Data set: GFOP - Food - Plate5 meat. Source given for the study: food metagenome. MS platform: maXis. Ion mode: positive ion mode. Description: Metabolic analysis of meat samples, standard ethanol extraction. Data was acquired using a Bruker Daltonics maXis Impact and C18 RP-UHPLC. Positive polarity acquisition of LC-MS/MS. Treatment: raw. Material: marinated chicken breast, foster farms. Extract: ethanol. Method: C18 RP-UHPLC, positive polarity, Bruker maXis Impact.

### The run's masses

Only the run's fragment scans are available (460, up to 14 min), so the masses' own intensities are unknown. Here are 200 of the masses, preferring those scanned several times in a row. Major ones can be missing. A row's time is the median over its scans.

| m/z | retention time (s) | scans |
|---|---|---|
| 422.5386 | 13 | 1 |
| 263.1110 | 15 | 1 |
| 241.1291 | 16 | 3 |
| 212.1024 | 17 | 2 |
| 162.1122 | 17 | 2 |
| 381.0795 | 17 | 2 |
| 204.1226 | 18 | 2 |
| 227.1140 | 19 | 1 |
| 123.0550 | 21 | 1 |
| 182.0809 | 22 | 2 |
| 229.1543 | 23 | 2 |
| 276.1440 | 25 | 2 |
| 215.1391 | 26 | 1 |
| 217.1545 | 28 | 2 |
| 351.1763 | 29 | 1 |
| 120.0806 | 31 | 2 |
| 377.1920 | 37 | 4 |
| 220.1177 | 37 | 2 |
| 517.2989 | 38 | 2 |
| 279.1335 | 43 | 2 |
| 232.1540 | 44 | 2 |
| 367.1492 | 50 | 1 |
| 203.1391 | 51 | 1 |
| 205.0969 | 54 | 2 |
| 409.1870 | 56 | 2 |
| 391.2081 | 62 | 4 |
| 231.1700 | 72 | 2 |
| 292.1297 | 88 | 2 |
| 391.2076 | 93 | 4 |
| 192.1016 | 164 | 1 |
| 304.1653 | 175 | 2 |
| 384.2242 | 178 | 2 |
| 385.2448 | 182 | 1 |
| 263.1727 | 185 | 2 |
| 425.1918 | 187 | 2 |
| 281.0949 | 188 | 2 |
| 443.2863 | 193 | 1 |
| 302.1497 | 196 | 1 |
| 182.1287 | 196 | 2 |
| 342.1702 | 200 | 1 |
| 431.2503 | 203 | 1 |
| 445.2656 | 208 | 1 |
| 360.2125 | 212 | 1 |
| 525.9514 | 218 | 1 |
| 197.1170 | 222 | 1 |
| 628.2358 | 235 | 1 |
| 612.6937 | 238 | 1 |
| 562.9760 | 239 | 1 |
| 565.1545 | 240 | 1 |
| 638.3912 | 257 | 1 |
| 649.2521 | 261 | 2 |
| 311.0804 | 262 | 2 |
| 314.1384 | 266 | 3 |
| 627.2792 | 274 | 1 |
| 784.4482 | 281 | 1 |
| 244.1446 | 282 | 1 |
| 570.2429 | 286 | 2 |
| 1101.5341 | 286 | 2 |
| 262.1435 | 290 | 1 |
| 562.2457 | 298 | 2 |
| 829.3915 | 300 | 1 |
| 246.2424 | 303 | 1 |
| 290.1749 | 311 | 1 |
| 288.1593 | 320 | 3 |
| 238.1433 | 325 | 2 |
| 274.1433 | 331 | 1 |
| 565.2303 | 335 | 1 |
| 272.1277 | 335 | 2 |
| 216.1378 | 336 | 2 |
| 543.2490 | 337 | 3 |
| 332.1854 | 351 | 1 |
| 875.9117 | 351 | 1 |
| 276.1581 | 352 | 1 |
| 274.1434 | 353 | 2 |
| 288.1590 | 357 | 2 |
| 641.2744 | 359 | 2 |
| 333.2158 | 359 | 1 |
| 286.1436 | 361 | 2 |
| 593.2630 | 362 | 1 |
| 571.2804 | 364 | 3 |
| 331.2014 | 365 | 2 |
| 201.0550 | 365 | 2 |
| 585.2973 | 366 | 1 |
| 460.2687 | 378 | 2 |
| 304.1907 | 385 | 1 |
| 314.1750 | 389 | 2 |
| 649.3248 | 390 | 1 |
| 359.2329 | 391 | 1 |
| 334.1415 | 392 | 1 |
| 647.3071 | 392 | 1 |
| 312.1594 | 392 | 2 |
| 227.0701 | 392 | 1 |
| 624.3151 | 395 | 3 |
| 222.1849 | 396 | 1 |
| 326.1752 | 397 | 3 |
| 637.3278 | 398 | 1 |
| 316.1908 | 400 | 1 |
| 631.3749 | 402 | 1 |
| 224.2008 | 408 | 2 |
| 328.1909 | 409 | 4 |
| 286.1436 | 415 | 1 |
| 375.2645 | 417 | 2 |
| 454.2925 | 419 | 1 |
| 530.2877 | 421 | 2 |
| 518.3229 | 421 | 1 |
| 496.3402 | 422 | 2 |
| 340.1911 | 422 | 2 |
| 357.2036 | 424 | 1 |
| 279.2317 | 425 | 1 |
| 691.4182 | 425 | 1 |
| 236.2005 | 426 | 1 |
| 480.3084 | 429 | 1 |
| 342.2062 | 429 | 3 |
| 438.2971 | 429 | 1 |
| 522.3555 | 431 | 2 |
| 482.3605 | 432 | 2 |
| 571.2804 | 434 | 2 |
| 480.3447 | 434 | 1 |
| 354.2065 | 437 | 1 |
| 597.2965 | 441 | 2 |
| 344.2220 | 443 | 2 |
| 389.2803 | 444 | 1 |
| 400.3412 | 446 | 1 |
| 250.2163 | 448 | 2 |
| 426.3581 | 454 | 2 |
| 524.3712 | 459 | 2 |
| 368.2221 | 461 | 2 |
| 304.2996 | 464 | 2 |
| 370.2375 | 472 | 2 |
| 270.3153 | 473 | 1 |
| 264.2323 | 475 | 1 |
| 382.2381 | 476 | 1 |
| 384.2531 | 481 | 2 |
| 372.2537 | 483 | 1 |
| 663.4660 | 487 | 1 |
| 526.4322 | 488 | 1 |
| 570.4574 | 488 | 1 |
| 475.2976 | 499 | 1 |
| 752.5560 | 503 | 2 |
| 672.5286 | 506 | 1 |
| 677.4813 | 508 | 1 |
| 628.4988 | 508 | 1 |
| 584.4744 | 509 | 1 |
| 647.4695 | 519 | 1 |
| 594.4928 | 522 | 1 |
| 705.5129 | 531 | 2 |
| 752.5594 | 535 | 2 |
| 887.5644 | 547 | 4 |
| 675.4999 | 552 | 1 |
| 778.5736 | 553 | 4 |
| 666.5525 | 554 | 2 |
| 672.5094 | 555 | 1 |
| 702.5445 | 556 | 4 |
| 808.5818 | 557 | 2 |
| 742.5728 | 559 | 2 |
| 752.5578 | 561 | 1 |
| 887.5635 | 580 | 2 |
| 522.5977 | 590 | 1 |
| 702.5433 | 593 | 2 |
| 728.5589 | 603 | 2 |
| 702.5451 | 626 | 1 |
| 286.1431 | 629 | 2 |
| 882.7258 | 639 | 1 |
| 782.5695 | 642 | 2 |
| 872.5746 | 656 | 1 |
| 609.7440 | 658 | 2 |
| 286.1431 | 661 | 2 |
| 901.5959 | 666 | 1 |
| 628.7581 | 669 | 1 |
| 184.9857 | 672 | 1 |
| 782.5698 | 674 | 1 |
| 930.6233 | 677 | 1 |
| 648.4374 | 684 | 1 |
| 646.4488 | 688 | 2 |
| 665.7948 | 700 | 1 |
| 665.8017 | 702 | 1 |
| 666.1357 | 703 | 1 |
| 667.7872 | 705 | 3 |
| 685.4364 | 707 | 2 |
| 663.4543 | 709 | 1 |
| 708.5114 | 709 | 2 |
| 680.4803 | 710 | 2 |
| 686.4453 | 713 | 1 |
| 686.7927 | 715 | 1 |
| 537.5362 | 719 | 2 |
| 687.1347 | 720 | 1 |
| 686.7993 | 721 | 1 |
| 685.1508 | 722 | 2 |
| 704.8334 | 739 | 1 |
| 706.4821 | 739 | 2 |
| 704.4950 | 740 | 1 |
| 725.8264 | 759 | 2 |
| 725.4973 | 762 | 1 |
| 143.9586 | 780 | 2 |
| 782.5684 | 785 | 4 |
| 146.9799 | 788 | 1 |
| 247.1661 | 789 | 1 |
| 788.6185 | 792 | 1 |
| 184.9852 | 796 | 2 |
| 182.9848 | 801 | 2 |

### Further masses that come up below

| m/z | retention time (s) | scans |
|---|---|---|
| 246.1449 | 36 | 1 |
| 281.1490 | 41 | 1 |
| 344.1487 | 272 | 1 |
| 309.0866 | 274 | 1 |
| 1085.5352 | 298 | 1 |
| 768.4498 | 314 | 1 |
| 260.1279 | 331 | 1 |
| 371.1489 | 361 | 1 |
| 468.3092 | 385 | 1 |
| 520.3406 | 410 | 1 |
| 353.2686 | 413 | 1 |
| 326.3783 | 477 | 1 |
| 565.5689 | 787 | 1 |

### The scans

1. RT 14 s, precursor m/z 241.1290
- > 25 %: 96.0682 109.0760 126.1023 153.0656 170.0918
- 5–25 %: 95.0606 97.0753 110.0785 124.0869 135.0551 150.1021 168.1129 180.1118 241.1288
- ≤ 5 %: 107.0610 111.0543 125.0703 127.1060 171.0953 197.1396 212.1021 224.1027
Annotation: Neutral formula C10H16N4O3 ([M+H]+); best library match Anserine, SMILES c1(CC(N=C(O)CCN)C(=O)O)cncn1C.
Peaks: 241.1288 precursor; 224.1027 C10H14N3O3+ loss of NH3; 212.1021 C9H14N3O3+ loss of CH3N; 197.1396 C9H17N4O+ loss of CO2; 170.0918 C7H12N3O2+ loss of C3H5NO; 168.1129 C8H14N3O+ loss of C2H3NO2; 153.0656 C7H9N2O2+ (*C(Cc1cncn1C)C(=O)O); 150.1021 C8H12N3+ loss of C2H5NO3; 135.0551 C7H7N2O+ loss of C3H10N2O2; 126.1023 C6H12N3+ loss of C4H5NO3; 125.0703 C6H9N2O+ loss of C4H8N2O2; 124.0869 C6H10N3+ loss of C4H7NO3; 111.0543 C5H7N2O+ loss of C5H10N2O2; 109.0760 C6H9N2+ loss of C4H8N2O3; 107.0610 C6H7N2+ loss of C4H10N2O3; 97.0753 C5H9N2+ (*Cc1cncn1C); 95.0606 C5H7N2+ (*Cc1cncn1C)

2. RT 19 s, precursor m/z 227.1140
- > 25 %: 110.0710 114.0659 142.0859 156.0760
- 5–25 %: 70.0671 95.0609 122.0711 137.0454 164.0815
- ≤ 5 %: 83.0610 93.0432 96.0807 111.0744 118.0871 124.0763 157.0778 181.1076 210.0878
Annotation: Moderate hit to Carnosine, NCCC(O)=NC(Cc1cnc[nH]1)C(=O)O; C9H14N4O3 as [M+H]+. The formula is firmer than the structure.
Peaks: 210.0878 C9H12N3O3+ loss of NH3; 181.1076 C8H13N4O+ loss of CH2O2; 164.0815 C8H10N3O+ loss of CH5NO2; 156.0760 C6H10N3O2+ loss of C3H5NO; 122.0711 C6H8N3+ loss of C3H7NO3; 110.0710 C5H8N3+ loss of C4H7NO3; 95.0609 C5H7N2+ loss of C4H8N2O3; 83.0610 C4H7N2+ loss of C5H8N2O3

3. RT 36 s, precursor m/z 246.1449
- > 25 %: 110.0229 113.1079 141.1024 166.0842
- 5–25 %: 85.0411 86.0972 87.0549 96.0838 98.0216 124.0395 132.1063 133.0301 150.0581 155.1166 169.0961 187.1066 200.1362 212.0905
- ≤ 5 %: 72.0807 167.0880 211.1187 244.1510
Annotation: [M+H]+ of C10H19N3O4; a weak lead is Asn-Leu, CC(C)CC(NC(=O)C(N)CC(N)=O)C(=O)O or something close to it. Estimated probability 0.63.
Peaks: 187.1066 C8H15N2O3+ loss of C2H5NO; 169.0961 C8H13N2O2+ loss of C2H7NO2; 141.1024 C7H13N2O+ loss of C3H7NO3; 124.0395 C6H6NO2+; 113.1079 C6H13N2+ loss of C4H7NO4; 110.0229 C5H4NO2+; 87.0549 C3H7N2O+ loss of C7H13NO3; 86.0972 C5H12N+ loss of C5H8N2O4; 72.0807 C4H10N+ loss of C6H10N2O4

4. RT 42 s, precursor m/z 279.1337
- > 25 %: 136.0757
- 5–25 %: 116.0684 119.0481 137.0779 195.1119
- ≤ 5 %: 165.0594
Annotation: Likely tyrosyl-proline, NC(Cc1ccc(O)cc1)C(=O)N1CCCC1C(=O)O or a close isomer (C14H18N2O4, [M+H]+). A better scan would help confirm this. Estimated probability 0.89.
Peaks: 195.1119 C10H15N2O2+ loss of C4H4O2; 136.0757 C8H10NO+ loss of C6H9NO3; 119.0481 C8H7O+ loss of C6H12N2O3

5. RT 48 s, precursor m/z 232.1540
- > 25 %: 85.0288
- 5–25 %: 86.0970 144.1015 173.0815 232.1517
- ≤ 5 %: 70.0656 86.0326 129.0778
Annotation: Level 3: CAR 4:0 | C11H21NO4 | [M+H]+.
Peaks: 232.1517 precursor; 173.0815 C8H13O4+ loss of C3H9N; 144.1015 C7H14NO2+ loss of C4H8O2; 86.0970 C5H12N+ loss of C6H10O4; 85.0288 C4H5O2+ loss of C7H17NO2

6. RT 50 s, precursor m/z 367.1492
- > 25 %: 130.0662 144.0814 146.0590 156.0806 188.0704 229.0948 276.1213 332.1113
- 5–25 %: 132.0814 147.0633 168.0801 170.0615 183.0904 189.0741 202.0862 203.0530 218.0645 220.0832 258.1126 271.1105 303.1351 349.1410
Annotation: [M+H]+ of C17H22N2O7, probably 1-beta-D-Glucopyranosyl-L-tryptophan, NC(Cc1cn(C2OC(CO)C(O)C(O)C2O)c2ccccc12)C(=O)O. Estimated probability 0.70.
Chance of each structure for C17H22N2O7 [M+H]+: 1-beta-D-Glucopyranosyl-L-tryptophan, NC(Cc1cn(C2OC(CO)C(O)C(O)C2O)c2ccccc12)C(=O)O 0.70; Tryptophan 2-C-mannoside, NC(Cc1c(C2OC(CO)C(O)C(O)C2O)[nH]c2ccccc12)C(=O)O 0.09; none of these 0.21
Peaks: 332.1113 C17H18NO6+ loss of H2O + NH3; 276.1213 C15H18NO4+ loss of C2H5NO3; 258.1126 C15H16NO3+ loss of C2H7NO4; 229.0948 C10H15NO5+•; 218.0645 C8H12NO6+ loss of C9H11NO; 202.0862 C12H12NO2+ loss of C5H11NO5; 188.0704 C11H10NO2+ loss of C6H13NO5; 168.0801 C12H10N+ loss of C5H13NO7; 156.0806 C11H10N+; 146.0590 C9H8NO+; 144.0814 C10H10N+; 132.0814 C9H10N+

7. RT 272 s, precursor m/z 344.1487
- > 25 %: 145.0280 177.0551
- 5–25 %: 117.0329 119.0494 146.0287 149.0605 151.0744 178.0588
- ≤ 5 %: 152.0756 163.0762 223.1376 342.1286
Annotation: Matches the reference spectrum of n-feruloyl-3-methoxytyramine. Formula C19H21NO5, ion [M+H]+, structure COc1cc(C=CC(O)=NCCc2ccc(O)c(OC)c2)ccc1O.
Peaks: 177.0551 C10H9O3+ loss of C9H13NO2; 151.0744 C9H11O2+ loss of C10H11NO3; 149.0605 C9H9O2+ loss of C10H13NO3; 145.0280 C9H5O2+ loss of C10H17NO3; 119.0494 C8H7O+; 117.0329 C8H5O+

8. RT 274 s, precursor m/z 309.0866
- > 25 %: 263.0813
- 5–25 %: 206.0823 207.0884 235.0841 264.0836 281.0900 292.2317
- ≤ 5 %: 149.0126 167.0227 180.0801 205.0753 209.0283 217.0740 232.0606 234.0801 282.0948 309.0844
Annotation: [M+H]+ of C17H12N2O4, probably Flazin, O=C(O)c1cc2c([nH]c3ccccc32)c(-c2ccc(CO)o2)n1. Estimated probability 0.81.
Chance of each structure for C17H12N2O4 [M+H]+: Flazin, O=C(O)c1cc2c([nH]c3ccccc32)c(-c2ccc(CO)o2)n1 0.81; none of these 0.19
Peaks: 309.0844 precursor; 263.0813 C16H11N2O2+ loss of CH2O2

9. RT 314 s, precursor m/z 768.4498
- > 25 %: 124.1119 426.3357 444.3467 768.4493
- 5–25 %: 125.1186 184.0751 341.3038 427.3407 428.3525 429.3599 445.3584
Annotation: A weak lead: Hex2Cer 28:6;O2, C40H65NO13, [M+H]+. Estimated probability 0.59.
Peaks: 768.4493 precursor; 444.3467 C28H46NO3+; 429.3599 C28H47NO2+•; 428.3525 C28H46NO2+; 426.3357 C28H44NO2+; 341.3038 C21H41O3+; 184.0751 C12H10NO+; 124.1119 C8H14N+

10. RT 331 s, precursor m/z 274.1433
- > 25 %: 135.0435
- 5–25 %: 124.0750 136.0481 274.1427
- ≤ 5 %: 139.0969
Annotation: [M+H]+ of C16H19NO3, probably Piperamide-C5:1, O=C(C=CCCc1ccc2c(c1)OCO2)N1CCCC1. Estimated probability 0.71.
Chance of each structure for C16H19NO3 [M+H]+: Piperamide-C5:1, O=C(C=CCCc1ccc2c(c1)OCO2)N1CCCC1 0.71; none of these 0.29
Peaks: 274.1427 precursor; 135.0435 C8H7O2+ methylenedioxybenzyl or methoxybenzoyl; 124.0750 C7H10NO+ (*C=CC(=O)N1CCCC1)

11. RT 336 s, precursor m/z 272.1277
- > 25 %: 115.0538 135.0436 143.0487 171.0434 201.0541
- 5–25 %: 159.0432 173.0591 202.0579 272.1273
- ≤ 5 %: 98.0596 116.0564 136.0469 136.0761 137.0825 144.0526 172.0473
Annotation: C16H17NO3, seen as [M+H]+. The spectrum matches Piperyline, O=C(C=CC=Cc1ccc2c(c1)OCO2)N1CCCC1 (MSI level 2).
Peaks: 272.1273 precursor; 201.0541 C12H9O3+ (*C(=O)C=CC=Cc1ccc2c(c1)OCO2); 173.0591 C11H9O2+ (*C=CC=Cc1ccc2c(c1)OCO2); 171.0434 C11H7O2+ loss of C5H11NO; 159.0432 C10H7O2+ loss of C6H11NO; 143.0487 C10H7O+ loss of C6H11NO2; 136.0761 C8H10NO+ loss of C8H8O2; 135.0436 C8H7O2+ loss of C8H11NO; 115.0538 C9H7+ loss of C7H11NO3; 98.0596 C5H8NO+ (*C(=O)N1CCCC1)

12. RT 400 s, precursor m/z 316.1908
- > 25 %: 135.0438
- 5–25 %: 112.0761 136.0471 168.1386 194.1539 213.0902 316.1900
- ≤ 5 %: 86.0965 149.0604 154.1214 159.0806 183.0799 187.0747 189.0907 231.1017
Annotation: Level 3: C19H25NO3 | [M+H]+ | piperettine or isomer | O=C(CCCCC=Cc1ccc2c(c1)OCO2)N1CCCCC1.
Peaks: 316.1900 precursor; 231.1017 C14H15O3+ loss of C5H11N; 194.1539 C12H20NO+ loss of C7H6O2; 189.0907 C12H13O2+ loss of C7H13NO; 187.0747 C12H11O2+ loss of C7H15NO; 135.0438 C8H7O2+ loss of C11H19NO; 112.0761 C6H10NO+

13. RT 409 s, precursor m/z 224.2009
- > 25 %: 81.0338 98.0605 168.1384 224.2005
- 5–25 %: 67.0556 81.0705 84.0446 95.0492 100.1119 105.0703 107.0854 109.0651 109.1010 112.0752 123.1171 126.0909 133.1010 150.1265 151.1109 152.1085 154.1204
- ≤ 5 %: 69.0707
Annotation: Likely the lipid FA 10:2 amide of isobutylamine (C14H25NO, [M+H]+). Estimated probability 0.77.
Peaks: 224.2005 precursor; 168.1384 C10H18NO+ loss of C4H8; 151.1109 C10H15O+ loss of C4H11N; 126.0909 C7H12NO+ loss of C7H14; 123.1171 C9H15+ loss of C5H11NO; 112.0752 C6H10NO+ loss of C8H16; 109.1010 C8H13+ loss of C6H13NO; 109.0651 C7H9O+ loss of C7H17N; 107.0854 C8H11+ loss of C6H15NO; 105.0703 C8H9+; 100.1119 C6H14N+ loss of C8H12O; 98.0605 C5H8NO+ loss of C9H18; 95.0492 C6H7O+ loss of C8H19N; 84.0446 C4H6NO+ loss of C10H20; 81.0705 C6H9+ loss of C8H17NO; 81.0338 C5H5O+ loss of C9H21N; 69.0707 C5H9+ loss of C9H17NO

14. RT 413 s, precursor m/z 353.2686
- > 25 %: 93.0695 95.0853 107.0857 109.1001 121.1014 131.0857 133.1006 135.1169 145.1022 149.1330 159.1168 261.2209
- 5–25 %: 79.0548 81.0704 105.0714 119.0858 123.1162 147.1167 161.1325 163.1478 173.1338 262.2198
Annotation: [M+H]+ of MG 18:3, C21H36O4. Estimated probability 0.92.
Peaks: 261.2209 C18H29O+ loss of C3H8O3; 163.1478 C12H19+ loss of C9H18O4; 161.1325 C12H17+ loss of C9H20O4; 159.1168 C12H15+; 149.1330 C11H17+; 147.1167 C11H15+; 135.1169 C10H15+; 133.1006 C10H13+; 131.0857 C10H11+; 123.1162 C9H15+; 121.1014 C9H13+; 119.0858 C9H11+; 109.1001 C8H13+; 107.0857 C8H11+; 95.0853 C7H11+; 93.0695 C7H9+; 81.0704 C6H9+; 79.0548 C6H7+

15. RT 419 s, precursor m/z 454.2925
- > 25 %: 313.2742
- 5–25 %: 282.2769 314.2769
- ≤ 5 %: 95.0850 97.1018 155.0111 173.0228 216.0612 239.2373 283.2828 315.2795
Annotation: Fragments are those of a lysophosphatidylethanolamine. Mass fits LPE 16:0, C21H44NO7P, as [M+H]+.
Peaks: 313.2742 C19H37O3+ loss of C2H8NO4P; 155.0111 C3H8O5P+

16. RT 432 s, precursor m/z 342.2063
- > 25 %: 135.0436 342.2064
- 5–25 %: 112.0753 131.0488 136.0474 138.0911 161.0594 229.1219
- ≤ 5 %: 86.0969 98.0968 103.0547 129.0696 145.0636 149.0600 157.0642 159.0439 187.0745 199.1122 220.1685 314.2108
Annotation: [M+H]+ of Pipernonaline (C21H27NO3); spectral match. O=C(C=CCCCCC=Cc1ccc2c(c1)OCO2)N1CCCCC1.
Peaks: 342.2064 precursor; 314.2108 C20H28NO2+ loss of CO; 229.1219 C15H17O2+ (*C=CCCCCC=Cc1ccc2c(c1)OCO2); 220.1685 C14H22NO+ (*C=CCCCCC=CC(=O)N1CCCCC1); 199.1122 C14H15O+ loss of C7H13NO2; 187.0745 C12H11O2+ loss of C9H17NO; 161.0594 C10H9O2+ (*CC=Cc1ccc2c(c1)OCO2); 159.0439 C10H7O2+ loss of C11H21NO; 157.0642 C11H9O+ loss of C10H19NO2; 149.0600 C9H9O2+ (*C=Cc1ccc2c(c1)OCO2); 145.0636 C10H9O+ loss of C11H19NO2; 138.0911 C8H12NO+ (*C=CC(=O)N1CCCCC1); 135.0436 C8H7O2+; 131.0488 C9H7O+; 129.0696 C10H9+; 112.0753 C6H10NO+ (*C(=O)N1CCCCC1); 103.0547 C8H7+; 98.0968 C6H12N+; 86.0969 C5H12N+ (*N1CCCCC1)

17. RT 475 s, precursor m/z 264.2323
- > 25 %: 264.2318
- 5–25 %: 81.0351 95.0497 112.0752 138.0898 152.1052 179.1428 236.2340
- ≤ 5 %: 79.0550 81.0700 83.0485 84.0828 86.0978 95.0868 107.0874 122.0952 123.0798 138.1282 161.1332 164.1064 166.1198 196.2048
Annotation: A weak lead: FA 12:2 amide of piperidine, C17H29NO, [M+H]+. A better scan would help confirm this. Estimated probability 0.59.
Peaks: 264.2318 precursor; 196.2048 C13H26N+ loss of C4H4O; 179.1428 C12H19O+ loss of C5H11N; 164.1064 C10H14NO+ loss of C7H16; 161.1332 C12H17+ loss of C5H13NO; 138.1282 C9H16N+ loss of C8H14O; 123.0798 C8H11O+ loss of C9H19N; 112.0752 C6H10NO+ loss of C11H20; 95.0497 C6H7O+ loss of C11H23N; 83.0485 C5H7O+ loss of C12H23N; 81.0700 C6H9+ loss of C11H21NO; 79.0550 C6H7+ loss of C11H23NO

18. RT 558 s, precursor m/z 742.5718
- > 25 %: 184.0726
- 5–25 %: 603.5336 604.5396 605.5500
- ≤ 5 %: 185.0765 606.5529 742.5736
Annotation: ether phosphatidylcholine; PC O-34:3; C42H80NO7P; [M+H]+.
Peaks: 742.5736 precursor; 605.5500 C39H73O4+ loss of C3H8NO3P; 603.5336 C39H71O4+ loss of C3H10NO3P; 184.0726 C5H15NO4P+

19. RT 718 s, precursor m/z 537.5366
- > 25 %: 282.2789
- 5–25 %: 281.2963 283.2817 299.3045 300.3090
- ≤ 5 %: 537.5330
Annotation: [M+H]+ of C34H68N2O2; a weak lead is N-[2-(hexadecanoylamino)ethyl]hexadecanamide, CCCCCCCCCCCCCCCC(=O)NCCNC(=O)CCCCCCCCCCCCCCC or something close to it. Estimated probability 0.68. Likely class: Fatty Acyls.
Peaks: 537.5330 precursor; 299.3045 C18H39N2O+; 282.2789 C18H36NO+

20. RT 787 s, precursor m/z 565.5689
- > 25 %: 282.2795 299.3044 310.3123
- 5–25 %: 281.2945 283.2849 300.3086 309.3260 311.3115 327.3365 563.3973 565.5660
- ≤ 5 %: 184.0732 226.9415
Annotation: [M+H]+ of C36H72N2O2; a weak lead is N-[2-(hexadecanoylamino)ethyl]octadecanamide, CCCCCCCCCCCCCCCCCC(=O)NCCNC(=O)CCCCCCCCCCCCCCC or something close to it. Estimated probability 0.65.
Peaks: 565.5660 precursor; 327.3365 C20H43N2O+; 309.3260 C20H41N2+; 299.3044 C18H39N2O+; 282.2795 C18H36NO+; 281.2945 C18H37N2+

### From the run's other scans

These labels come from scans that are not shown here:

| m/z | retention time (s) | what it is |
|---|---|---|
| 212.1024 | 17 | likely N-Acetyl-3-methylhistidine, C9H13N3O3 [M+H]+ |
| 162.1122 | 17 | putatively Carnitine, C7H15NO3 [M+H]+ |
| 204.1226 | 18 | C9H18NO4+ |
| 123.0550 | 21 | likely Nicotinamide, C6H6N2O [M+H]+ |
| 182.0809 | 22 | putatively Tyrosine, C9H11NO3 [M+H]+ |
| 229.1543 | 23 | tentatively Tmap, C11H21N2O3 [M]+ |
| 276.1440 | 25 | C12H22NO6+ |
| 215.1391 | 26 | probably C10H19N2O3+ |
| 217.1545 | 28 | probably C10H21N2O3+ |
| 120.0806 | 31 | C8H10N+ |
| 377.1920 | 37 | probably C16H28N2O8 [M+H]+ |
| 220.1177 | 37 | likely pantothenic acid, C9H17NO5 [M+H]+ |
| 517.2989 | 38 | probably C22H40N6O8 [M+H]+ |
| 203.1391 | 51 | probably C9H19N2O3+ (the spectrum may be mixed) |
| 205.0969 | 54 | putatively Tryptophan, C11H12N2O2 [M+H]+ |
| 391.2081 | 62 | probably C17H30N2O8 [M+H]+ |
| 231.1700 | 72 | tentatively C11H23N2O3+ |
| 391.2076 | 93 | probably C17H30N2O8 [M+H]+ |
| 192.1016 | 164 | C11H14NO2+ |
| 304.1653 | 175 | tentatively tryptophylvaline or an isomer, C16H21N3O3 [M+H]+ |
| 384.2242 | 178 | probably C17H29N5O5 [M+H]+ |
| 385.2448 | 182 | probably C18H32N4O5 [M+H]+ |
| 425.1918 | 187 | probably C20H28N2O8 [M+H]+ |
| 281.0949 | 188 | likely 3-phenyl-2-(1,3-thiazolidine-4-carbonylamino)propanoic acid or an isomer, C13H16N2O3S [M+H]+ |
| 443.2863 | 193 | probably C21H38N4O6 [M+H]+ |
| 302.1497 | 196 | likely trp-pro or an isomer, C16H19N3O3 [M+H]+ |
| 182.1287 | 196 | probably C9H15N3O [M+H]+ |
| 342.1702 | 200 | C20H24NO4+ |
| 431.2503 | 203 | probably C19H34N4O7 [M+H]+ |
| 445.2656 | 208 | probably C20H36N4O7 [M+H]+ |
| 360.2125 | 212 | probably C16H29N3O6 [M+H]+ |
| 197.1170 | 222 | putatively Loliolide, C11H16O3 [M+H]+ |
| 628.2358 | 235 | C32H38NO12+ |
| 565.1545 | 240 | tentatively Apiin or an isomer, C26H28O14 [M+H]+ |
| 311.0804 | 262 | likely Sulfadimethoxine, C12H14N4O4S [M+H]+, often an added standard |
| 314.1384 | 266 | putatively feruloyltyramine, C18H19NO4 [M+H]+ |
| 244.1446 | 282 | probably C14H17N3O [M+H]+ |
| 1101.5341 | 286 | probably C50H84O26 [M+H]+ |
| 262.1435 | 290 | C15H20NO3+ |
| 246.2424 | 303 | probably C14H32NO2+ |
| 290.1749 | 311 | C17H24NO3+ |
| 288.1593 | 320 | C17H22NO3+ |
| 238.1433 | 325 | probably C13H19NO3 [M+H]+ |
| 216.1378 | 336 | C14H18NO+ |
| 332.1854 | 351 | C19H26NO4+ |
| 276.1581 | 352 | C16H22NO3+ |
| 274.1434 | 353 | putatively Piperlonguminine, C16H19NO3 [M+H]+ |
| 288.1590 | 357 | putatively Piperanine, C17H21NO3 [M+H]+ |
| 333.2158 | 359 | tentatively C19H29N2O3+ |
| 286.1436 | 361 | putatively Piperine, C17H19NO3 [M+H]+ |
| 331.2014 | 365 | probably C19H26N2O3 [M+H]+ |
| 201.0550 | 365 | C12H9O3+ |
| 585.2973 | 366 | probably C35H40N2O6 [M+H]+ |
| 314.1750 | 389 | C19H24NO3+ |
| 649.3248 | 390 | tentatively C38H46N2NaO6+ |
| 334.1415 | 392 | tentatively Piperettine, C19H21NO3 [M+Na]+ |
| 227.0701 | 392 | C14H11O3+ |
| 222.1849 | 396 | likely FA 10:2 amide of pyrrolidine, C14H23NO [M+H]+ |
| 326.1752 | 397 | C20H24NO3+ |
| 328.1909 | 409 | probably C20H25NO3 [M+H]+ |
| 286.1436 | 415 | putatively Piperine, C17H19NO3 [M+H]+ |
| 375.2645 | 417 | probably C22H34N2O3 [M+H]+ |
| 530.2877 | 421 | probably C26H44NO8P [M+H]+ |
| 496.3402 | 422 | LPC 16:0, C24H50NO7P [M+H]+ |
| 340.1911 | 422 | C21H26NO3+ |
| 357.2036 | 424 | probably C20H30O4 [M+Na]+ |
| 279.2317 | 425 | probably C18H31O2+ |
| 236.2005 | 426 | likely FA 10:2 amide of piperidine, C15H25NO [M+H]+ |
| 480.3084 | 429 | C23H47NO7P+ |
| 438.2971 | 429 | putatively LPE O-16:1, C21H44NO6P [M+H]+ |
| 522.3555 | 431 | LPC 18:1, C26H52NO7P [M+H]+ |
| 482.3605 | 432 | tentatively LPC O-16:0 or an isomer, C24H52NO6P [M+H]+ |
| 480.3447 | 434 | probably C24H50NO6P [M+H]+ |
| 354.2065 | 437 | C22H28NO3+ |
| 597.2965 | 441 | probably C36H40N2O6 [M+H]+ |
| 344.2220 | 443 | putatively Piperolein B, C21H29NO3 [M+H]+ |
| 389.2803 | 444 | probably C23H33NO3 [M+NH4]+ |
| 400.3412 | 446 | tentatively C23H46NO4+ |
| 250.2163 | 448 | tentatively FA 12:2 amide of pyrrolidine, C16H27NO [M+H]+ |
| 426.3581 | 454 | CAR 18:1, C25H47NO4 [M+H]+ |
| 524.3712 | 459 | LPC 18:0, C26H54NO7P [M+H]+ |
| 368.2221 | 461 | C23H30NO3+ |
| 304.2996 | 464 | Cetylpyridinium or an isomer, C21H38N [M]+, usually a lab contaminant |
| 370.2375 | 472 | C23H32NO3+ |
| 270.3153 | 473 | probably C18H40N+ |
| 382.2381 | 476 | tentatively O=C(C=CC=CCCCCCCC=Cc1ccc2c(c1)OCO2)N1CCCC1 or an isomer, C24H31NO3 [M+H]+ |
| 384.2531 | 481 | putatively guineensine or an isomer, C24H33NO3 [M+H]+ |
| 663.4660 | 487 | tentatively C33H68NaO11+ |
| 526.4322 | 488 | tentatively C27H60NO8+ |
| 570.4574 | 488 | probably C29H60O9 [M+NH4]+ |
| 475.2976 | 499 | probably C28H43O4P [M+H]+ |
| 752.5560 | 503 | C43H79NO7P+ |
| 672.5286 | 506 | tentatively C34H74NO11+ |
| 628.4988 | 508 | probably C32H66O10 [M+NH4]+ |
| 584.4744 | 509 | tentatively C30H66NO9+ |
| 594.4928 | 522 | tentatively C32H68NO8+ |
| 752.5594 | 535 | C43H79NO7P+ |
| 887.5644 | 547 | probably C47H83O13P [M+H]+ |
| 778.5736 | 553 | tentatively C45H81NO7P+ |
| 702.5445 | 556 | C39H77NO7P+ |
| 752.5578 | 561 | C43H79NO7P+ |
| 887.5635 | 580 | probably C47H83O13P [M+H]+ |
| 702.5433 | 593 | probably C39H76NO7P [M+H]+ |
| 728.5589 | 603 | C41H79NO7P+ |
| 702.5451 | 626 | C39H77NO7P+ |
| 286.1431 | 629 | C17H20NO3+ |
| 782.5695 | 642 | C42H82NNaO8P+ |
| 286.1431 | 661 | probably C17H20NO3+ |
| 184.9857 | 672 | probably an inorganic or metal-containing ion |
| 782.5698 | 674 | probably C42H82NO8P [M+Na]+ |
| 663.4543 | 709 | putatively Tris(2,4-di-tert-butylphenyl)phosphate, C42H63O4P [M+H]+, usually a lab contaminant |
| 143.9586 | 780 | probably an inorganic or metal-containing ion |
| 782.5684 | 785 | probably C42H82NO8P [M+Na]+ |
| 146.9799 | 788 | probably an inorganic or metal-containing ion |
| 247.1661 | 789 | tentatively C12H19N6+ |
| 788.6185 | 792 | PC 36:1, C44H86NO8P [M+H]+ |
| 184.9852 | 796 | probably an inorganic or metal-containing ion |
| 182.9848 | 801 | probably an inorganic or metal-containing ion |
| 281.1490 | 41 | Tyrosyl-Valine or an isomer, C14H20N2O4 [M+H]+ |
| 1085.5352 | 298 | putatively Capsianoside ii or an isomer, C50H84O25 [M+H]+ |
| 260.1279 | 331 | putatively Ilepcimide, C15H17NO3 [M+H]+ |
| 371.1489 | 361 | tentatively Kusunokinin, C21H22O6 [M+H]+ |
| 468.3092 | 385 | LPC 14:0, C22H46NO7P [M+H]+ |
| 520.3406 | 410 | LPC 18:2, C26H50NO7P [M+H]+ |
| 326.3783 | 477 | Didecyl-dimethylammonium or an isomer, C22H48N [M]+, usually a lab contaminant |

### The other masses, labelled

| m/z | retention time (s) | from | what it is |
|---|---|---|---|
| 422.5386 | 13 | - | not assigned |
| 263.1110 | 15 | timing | probably [M+Na]+ of the molecule that gives 241.1291 (putatively Anserine) |
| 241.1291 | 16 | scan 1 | putatively Anserine, C10H16N4O3 [M+H]+ |
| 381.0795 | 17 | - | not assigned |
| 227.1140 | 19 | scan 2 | tentatively Carnosine or an isomer, C9H14N4O3 [M+H]+ |
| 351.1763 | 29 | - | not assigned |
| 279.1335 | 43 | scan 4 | likely tyrosyl-proline or an isomer, C14H18N2O4 [M+H]+ |
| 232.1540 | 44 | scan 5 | CAR 4:0, C11H21NO4 [M+H]+ |
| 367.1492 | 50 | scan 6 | likely 1-beta-D-Glucopyranosyl-L-tryptophan, C17H22N2O7 [M+H]+ |
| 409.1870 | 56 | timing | probably [2M+H]+ of the molecule that gives 205.0969 (putatively Tryptophan) |
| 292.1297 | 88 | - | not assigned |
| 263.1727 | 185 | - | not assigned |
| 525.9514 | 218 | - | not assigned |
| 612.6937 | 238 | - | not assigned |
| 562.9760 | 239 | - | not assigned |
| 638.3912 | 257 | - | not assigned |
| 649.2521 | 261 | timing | probably [2M+Na]+ of the molecule that gives 314.1384 (putatively feruloyltyramine) |
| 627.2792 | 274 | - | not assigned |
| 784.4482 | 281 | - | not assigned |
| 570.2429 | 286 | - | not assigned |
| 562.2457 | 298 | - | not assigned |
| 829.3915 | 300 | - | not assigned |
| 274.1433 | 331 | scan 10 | likely Piperamide-C5:1, C16H19NO3 [M+H]+ |
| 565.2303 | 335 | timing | probably [2M+Na]+ of the molecule that gives 272.1277 (putatively Piperyline) |
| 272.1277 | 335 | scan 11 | putatively Piperyline, C16H17NO3 [M+H]+ |
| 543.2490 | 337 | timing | probably [2M+H]+ of the molecule that gives 272.1277 (putatively Piperyline) |
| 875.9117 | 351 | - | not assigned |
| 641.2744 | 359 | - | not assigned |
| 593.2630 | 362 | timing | probably [2M+Na]+ of the molecule that gives 286.1436 (putatively Piperine) |
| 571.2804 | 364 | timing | probably [2M+H]+ of the molecule that gives 286.1436 (putatively Piperine) |
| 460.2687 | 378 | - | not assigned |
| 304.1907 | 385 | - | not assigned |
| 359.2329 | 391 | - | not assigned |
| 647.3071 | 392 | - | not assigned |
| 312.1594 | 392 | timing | probably [M+H]+ of the molecule that gives 334.1415 (tentatively Piperettine) |
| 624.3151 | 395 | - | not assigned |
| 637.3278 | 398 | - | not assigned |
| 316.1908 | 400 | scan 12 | tentatively piperettine or an isomer, C19H25NO3 [M+H]+ |
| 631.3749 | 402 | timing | probably [2M+H]+ of the molecule that gives 316.1908 (tentatively piperettine or an isomer) |
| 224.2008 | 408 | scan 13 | likely FA 10:2 amide of isobutylamine, C14H25NO [M+H]+ |
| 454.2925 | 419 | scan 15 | LPE 16:0, C21H44NO7P [M+H]+ |
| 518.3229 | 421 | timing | probably [M+Na]+ of the molecule that gives 496.3402 (LPC 16:0) |
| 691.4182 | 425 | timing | probably [2M+Na]+ of the molecule that gives 357.2036 (C20H30O4) |
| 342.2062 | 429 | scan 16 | putatively Pipernonaline, C21H27NO3 [M+H]+ |
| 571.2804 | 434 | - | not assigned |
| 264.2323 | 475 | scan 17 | tentatively FA 12:2 amide of piperidine, C17H29NO [M+H]+ |
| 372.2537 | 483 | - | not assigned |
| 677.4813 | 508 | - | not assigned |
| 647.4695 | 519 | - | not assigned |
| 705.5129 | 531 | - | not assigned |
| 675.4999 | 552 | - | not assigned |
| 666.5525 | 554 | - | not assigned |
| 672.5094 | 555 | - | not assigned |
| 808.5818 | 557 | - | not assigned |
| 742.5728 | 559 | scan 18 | PC O-34:3, C42H80NO7P [M+H]+ |
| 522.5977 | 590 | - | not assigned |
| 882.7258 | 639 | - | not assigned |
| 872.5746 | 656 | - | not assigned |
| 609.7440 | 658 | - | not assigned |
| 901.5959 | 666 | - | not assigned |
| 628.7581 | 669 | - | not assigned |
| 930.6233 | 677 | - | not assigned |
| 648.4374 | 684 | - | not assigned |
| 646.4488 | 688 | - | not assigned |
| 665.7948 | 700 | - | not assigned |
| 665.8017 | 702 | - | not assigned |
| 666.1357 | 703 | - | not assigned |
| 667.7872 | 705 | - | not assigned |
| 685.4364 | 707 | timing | probably [M+Na]+ of the molecule that gives 663.4543 (putatively Tris(2,4-di-tert-butylphenyl)phosphate), usually a lab contaminant |
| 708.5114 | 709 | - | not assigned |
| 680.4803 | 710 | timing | probably [M+NH4]+ of the molecule that gives 663.4543 (putatively Tris(2,4-di-tert-butylphenyl)phosphate), usually a lab contaminant |
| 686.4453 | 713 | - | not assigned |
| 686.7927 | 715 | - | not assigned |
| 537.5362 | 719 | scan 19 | tentatively N-[2-(hexadecanoylamino)ethyl]hexadecanamide or an isomer, C34H68N2O2 [M+H]+, usually a lab contaminant |
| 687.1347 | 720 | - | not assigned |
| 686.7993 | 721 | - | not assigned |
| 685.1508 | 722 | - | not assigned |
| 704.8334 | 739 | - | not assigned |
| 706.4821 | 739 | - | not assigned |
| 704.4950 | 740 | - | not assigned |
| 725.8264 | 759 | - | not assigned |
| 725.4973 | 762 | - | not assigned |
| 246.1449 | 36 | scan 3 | tentatively Asn-Leu or an isomer, C10H19N3O4 [M+H]+ |
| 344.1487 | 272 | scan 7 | putatively n-feruloyl-3-methoxytyramine, C19H21NO5 [M+H]+ |
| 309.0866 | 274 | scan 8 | likely Flazin, C17H12N2O4 [M+H]+ |
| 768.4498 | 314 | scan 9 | tentatively Hex2Cer 28:6;O2, C40H65NO13 [M+H]+ |
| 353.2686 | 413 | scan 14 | MG 18:3, C21H36O4 [M+H]+ |
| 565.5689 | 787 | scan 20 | tentatively N-[2-(hexadecanoylamino)ethyl]octadecanamide or an isomer, C36H72N2O2 [M+H]+, usually a lab contaminant |

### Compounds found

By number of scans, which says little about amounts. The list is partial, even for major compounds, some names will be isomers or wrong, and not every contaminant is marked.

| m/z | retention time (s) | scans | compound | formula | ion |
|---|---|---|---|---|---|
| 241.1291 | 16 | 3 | putatively Anserine | C10H16N4O3 | [M+H]+ |
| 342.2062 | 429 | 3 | putatively Pipernonaline | C21H27NO3 | [M+H]+ |
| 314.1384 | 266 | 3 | putatively feruloyltyramine | C18H19NO4 | [M+H]+ |
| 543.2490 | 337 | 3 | putatively Piperyline | C16H17NO3 | probably [2M+H]+ |
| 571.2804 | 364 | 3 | putatively Piperine | C17H19NO3 | probably [2M+H]+ |
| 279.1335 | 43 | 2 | likely tyrosyl-proline or an isomer | C14H18N2O4 | [M+H]+ |
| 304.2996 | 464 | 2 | Cetylpyridinium or an isomer, usually a lab contaminant | C21H38N | [M]+ |
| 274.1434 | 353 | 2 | putatively Piperlonguminine | C16H19NO3 | [M+H]+ |
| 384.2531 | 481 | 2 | putatively guineensine or an isomer | C24H33NO3 | [M+H]+ |
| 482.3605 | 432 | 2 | tentatively LPC O-16:0 or an isomer | C24H52NO6P | [M+H]+ |
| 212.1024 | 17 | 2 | likely N-Acetyl-3-methylhistidine | C9H13N3O3 | [M+H]+ |
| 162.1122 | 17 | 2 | putatively Carnitine | C7H15NO3 | [M+H]+ |
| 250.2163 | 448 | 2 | tentatively FA 12:2 amide of pyrrolidine | C16H27NO | [M+H]+ |
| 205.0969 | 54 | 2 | putatively Tryptophan | C11H12N2O2 | [M+H]+ |
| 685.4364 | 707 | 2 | putatively Tris(2,4-di-tert-butylphenyl)phosphate, usually a lab contaminant | C42H63O4P | probably [M+Na]+ |
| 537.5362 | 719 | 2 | tentatively N-[2-(hexadecanoylamino)ethyl]hexadecanamide or an isomer, usually a lab contaminant | C34H68N2O2 | [M+H]+ |
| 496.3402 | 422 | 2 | LPC 16:0 | C24H50NO7P | [M+H]+ |
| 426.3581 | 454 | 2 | CAR 18:1 | C25H47NO4 | [M+H]+ |
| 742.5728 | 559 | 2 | PC O-34:3 | C42H80NO7P | [M+H]+ |
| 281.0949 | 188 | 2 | likely 3-phenyl-2-(1,3-thiazolidine-4-carbonylamino)propanoic acid or an isomer | C13H16N2O3S | [M+H]+ |
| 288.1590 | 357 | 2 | putatively Piperanine | C17H21NO3 | [M+H]+ |
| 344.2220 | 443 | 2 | putatively Piperolein B | C21H29NO3 | [M+H]+ |
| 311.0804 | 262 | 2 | likely Sulfadimethoxine, often an added standard | C12H14N4O4S | [M+H]+ |
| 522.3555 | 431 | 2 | LPC 18:1 | C26H52NO7P | [M+H]+ |
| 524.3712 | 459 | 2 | LPC 18:0 | C26H54NO7P | [M+H]+ |
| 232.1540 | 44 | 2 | CAR 4:0 | C11H21NO4 | [M+H]+ |
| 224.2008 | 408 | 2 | likely FA 10:2 amide of isobutylamine | C14H25NO | [M+H]+ |
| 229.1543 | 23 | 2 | tentatively Tmap | C11H21N2O3 | [M]+ |
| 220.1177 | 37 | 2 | likely pantothenic acid | C9H17NO5 | [M+H]+ |
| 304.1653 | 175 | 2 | tentatively tryptophylvaline or an isomer | C16H21N3O3 | [M+H]+ |
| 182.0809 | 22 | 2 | putatively Tyrosine | C9H11NO3 | [M+H]+ |
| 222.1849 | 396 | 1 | likely FA 10:2 amide of pyrrolidine | C14H23NO | [M+H]+ |
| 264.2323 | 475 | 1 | tentatively FA 12:2 amide of piperidine | C17H29NO | [M+H]+ |
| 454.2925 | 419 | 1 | LPE 16:0 | C21H44NO7P | [M+H]+ |
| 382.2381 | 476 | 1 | tentatively O=C(C=CC=CCCCCCCC=Cc1ccc2c(c1)OCO2)N1CCCC1 or an isomer | C24H31NO3 | [M+H]+ |
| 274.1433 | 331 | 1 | likely Piperamide-C5:1 | C16H19NO3 | [M+H]+ |
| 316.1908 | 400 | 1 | tentatively piperettine or an isomer | C19H25NO3 | [M+H]+ |
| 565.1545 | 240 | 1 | tentatively Apiin or an isomer | C26H28O14 | [M+H]+ |
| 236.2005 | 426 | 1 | likely FA 10:2 amide of piperidine | C15H25NO | [M+H]+ |
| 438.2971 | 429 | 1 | putatively LPE O-16:1 | C21H44NO6P | [M+H]+ |
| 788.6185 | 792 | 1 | PC 36:1 | C44H86NO8P | [M+H]+ |
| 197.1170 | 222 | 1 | putatively Loliolide | C11H16O3 | [M+H]+ |
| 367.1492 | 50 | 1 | likely 1-beta-D-Glucopyranosyl-L-tryptophan | C17H22N2O7 | [M+H]+ |
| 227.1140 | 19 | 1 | tentatively Carnosine or an isomer | C9H14N4O3 | [M+H]+ |
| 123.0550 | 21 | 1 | likely Nicotinamide | C6H6N2O | [M+H]+ |
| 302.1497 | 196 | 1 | likely trp-pro or an isomer | C16H19N3O3 | [M+H]+ |
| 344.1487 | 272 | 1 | putatively n-feruloyl-3-methoxytyramine | C19H21NO5 | [M+H]+ |
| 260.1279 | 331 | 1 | putatively Ilepcimide | C15H17NO3 | [M+H]+ |
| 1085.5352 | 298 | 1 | putatively Capsianoside ii or an isomer | C50H84O25 | [M+H]+ |
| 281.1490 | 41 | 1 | Tyrosyl-Valine or an isomer | C14H20N2O4 | [M+H]+ |
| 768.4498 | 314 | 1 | tentatively Hex2Cer 28:6;O2 | C40H65NO13 | [M+H]+ |
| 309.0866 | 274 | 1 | likely Flazin | C17H12N2O4 | [M+H]+ |
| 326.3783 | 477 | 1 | Didecyl-dimethylammonium or an isomer, usually a lab contaminant | C22H48N | [M]+ |
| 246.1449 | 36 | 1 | tentatively Asn-Leu or an isomer | C10H19N3O4 | [M+H]+ |
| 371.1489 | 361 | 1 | tentatively Kusunokinin | C21H22O6 | [M+H]+ |
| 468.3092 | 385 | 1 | LPC 14:0 | C22H46NO7P | [M+H]+ |
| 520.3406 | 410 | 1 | LPC 18:2 | C26H50NO7P | [M+H]+ |
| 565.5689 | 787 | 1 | tentatively N-[2-(hexadecanoylamino)ethyl]octadecanamide or an isomer, usually a lab contaminant | C36H72N2O2 | [M+H]+ |
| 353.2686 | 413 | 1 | MG 18:3 | C21H36O4 | [M+H]+ |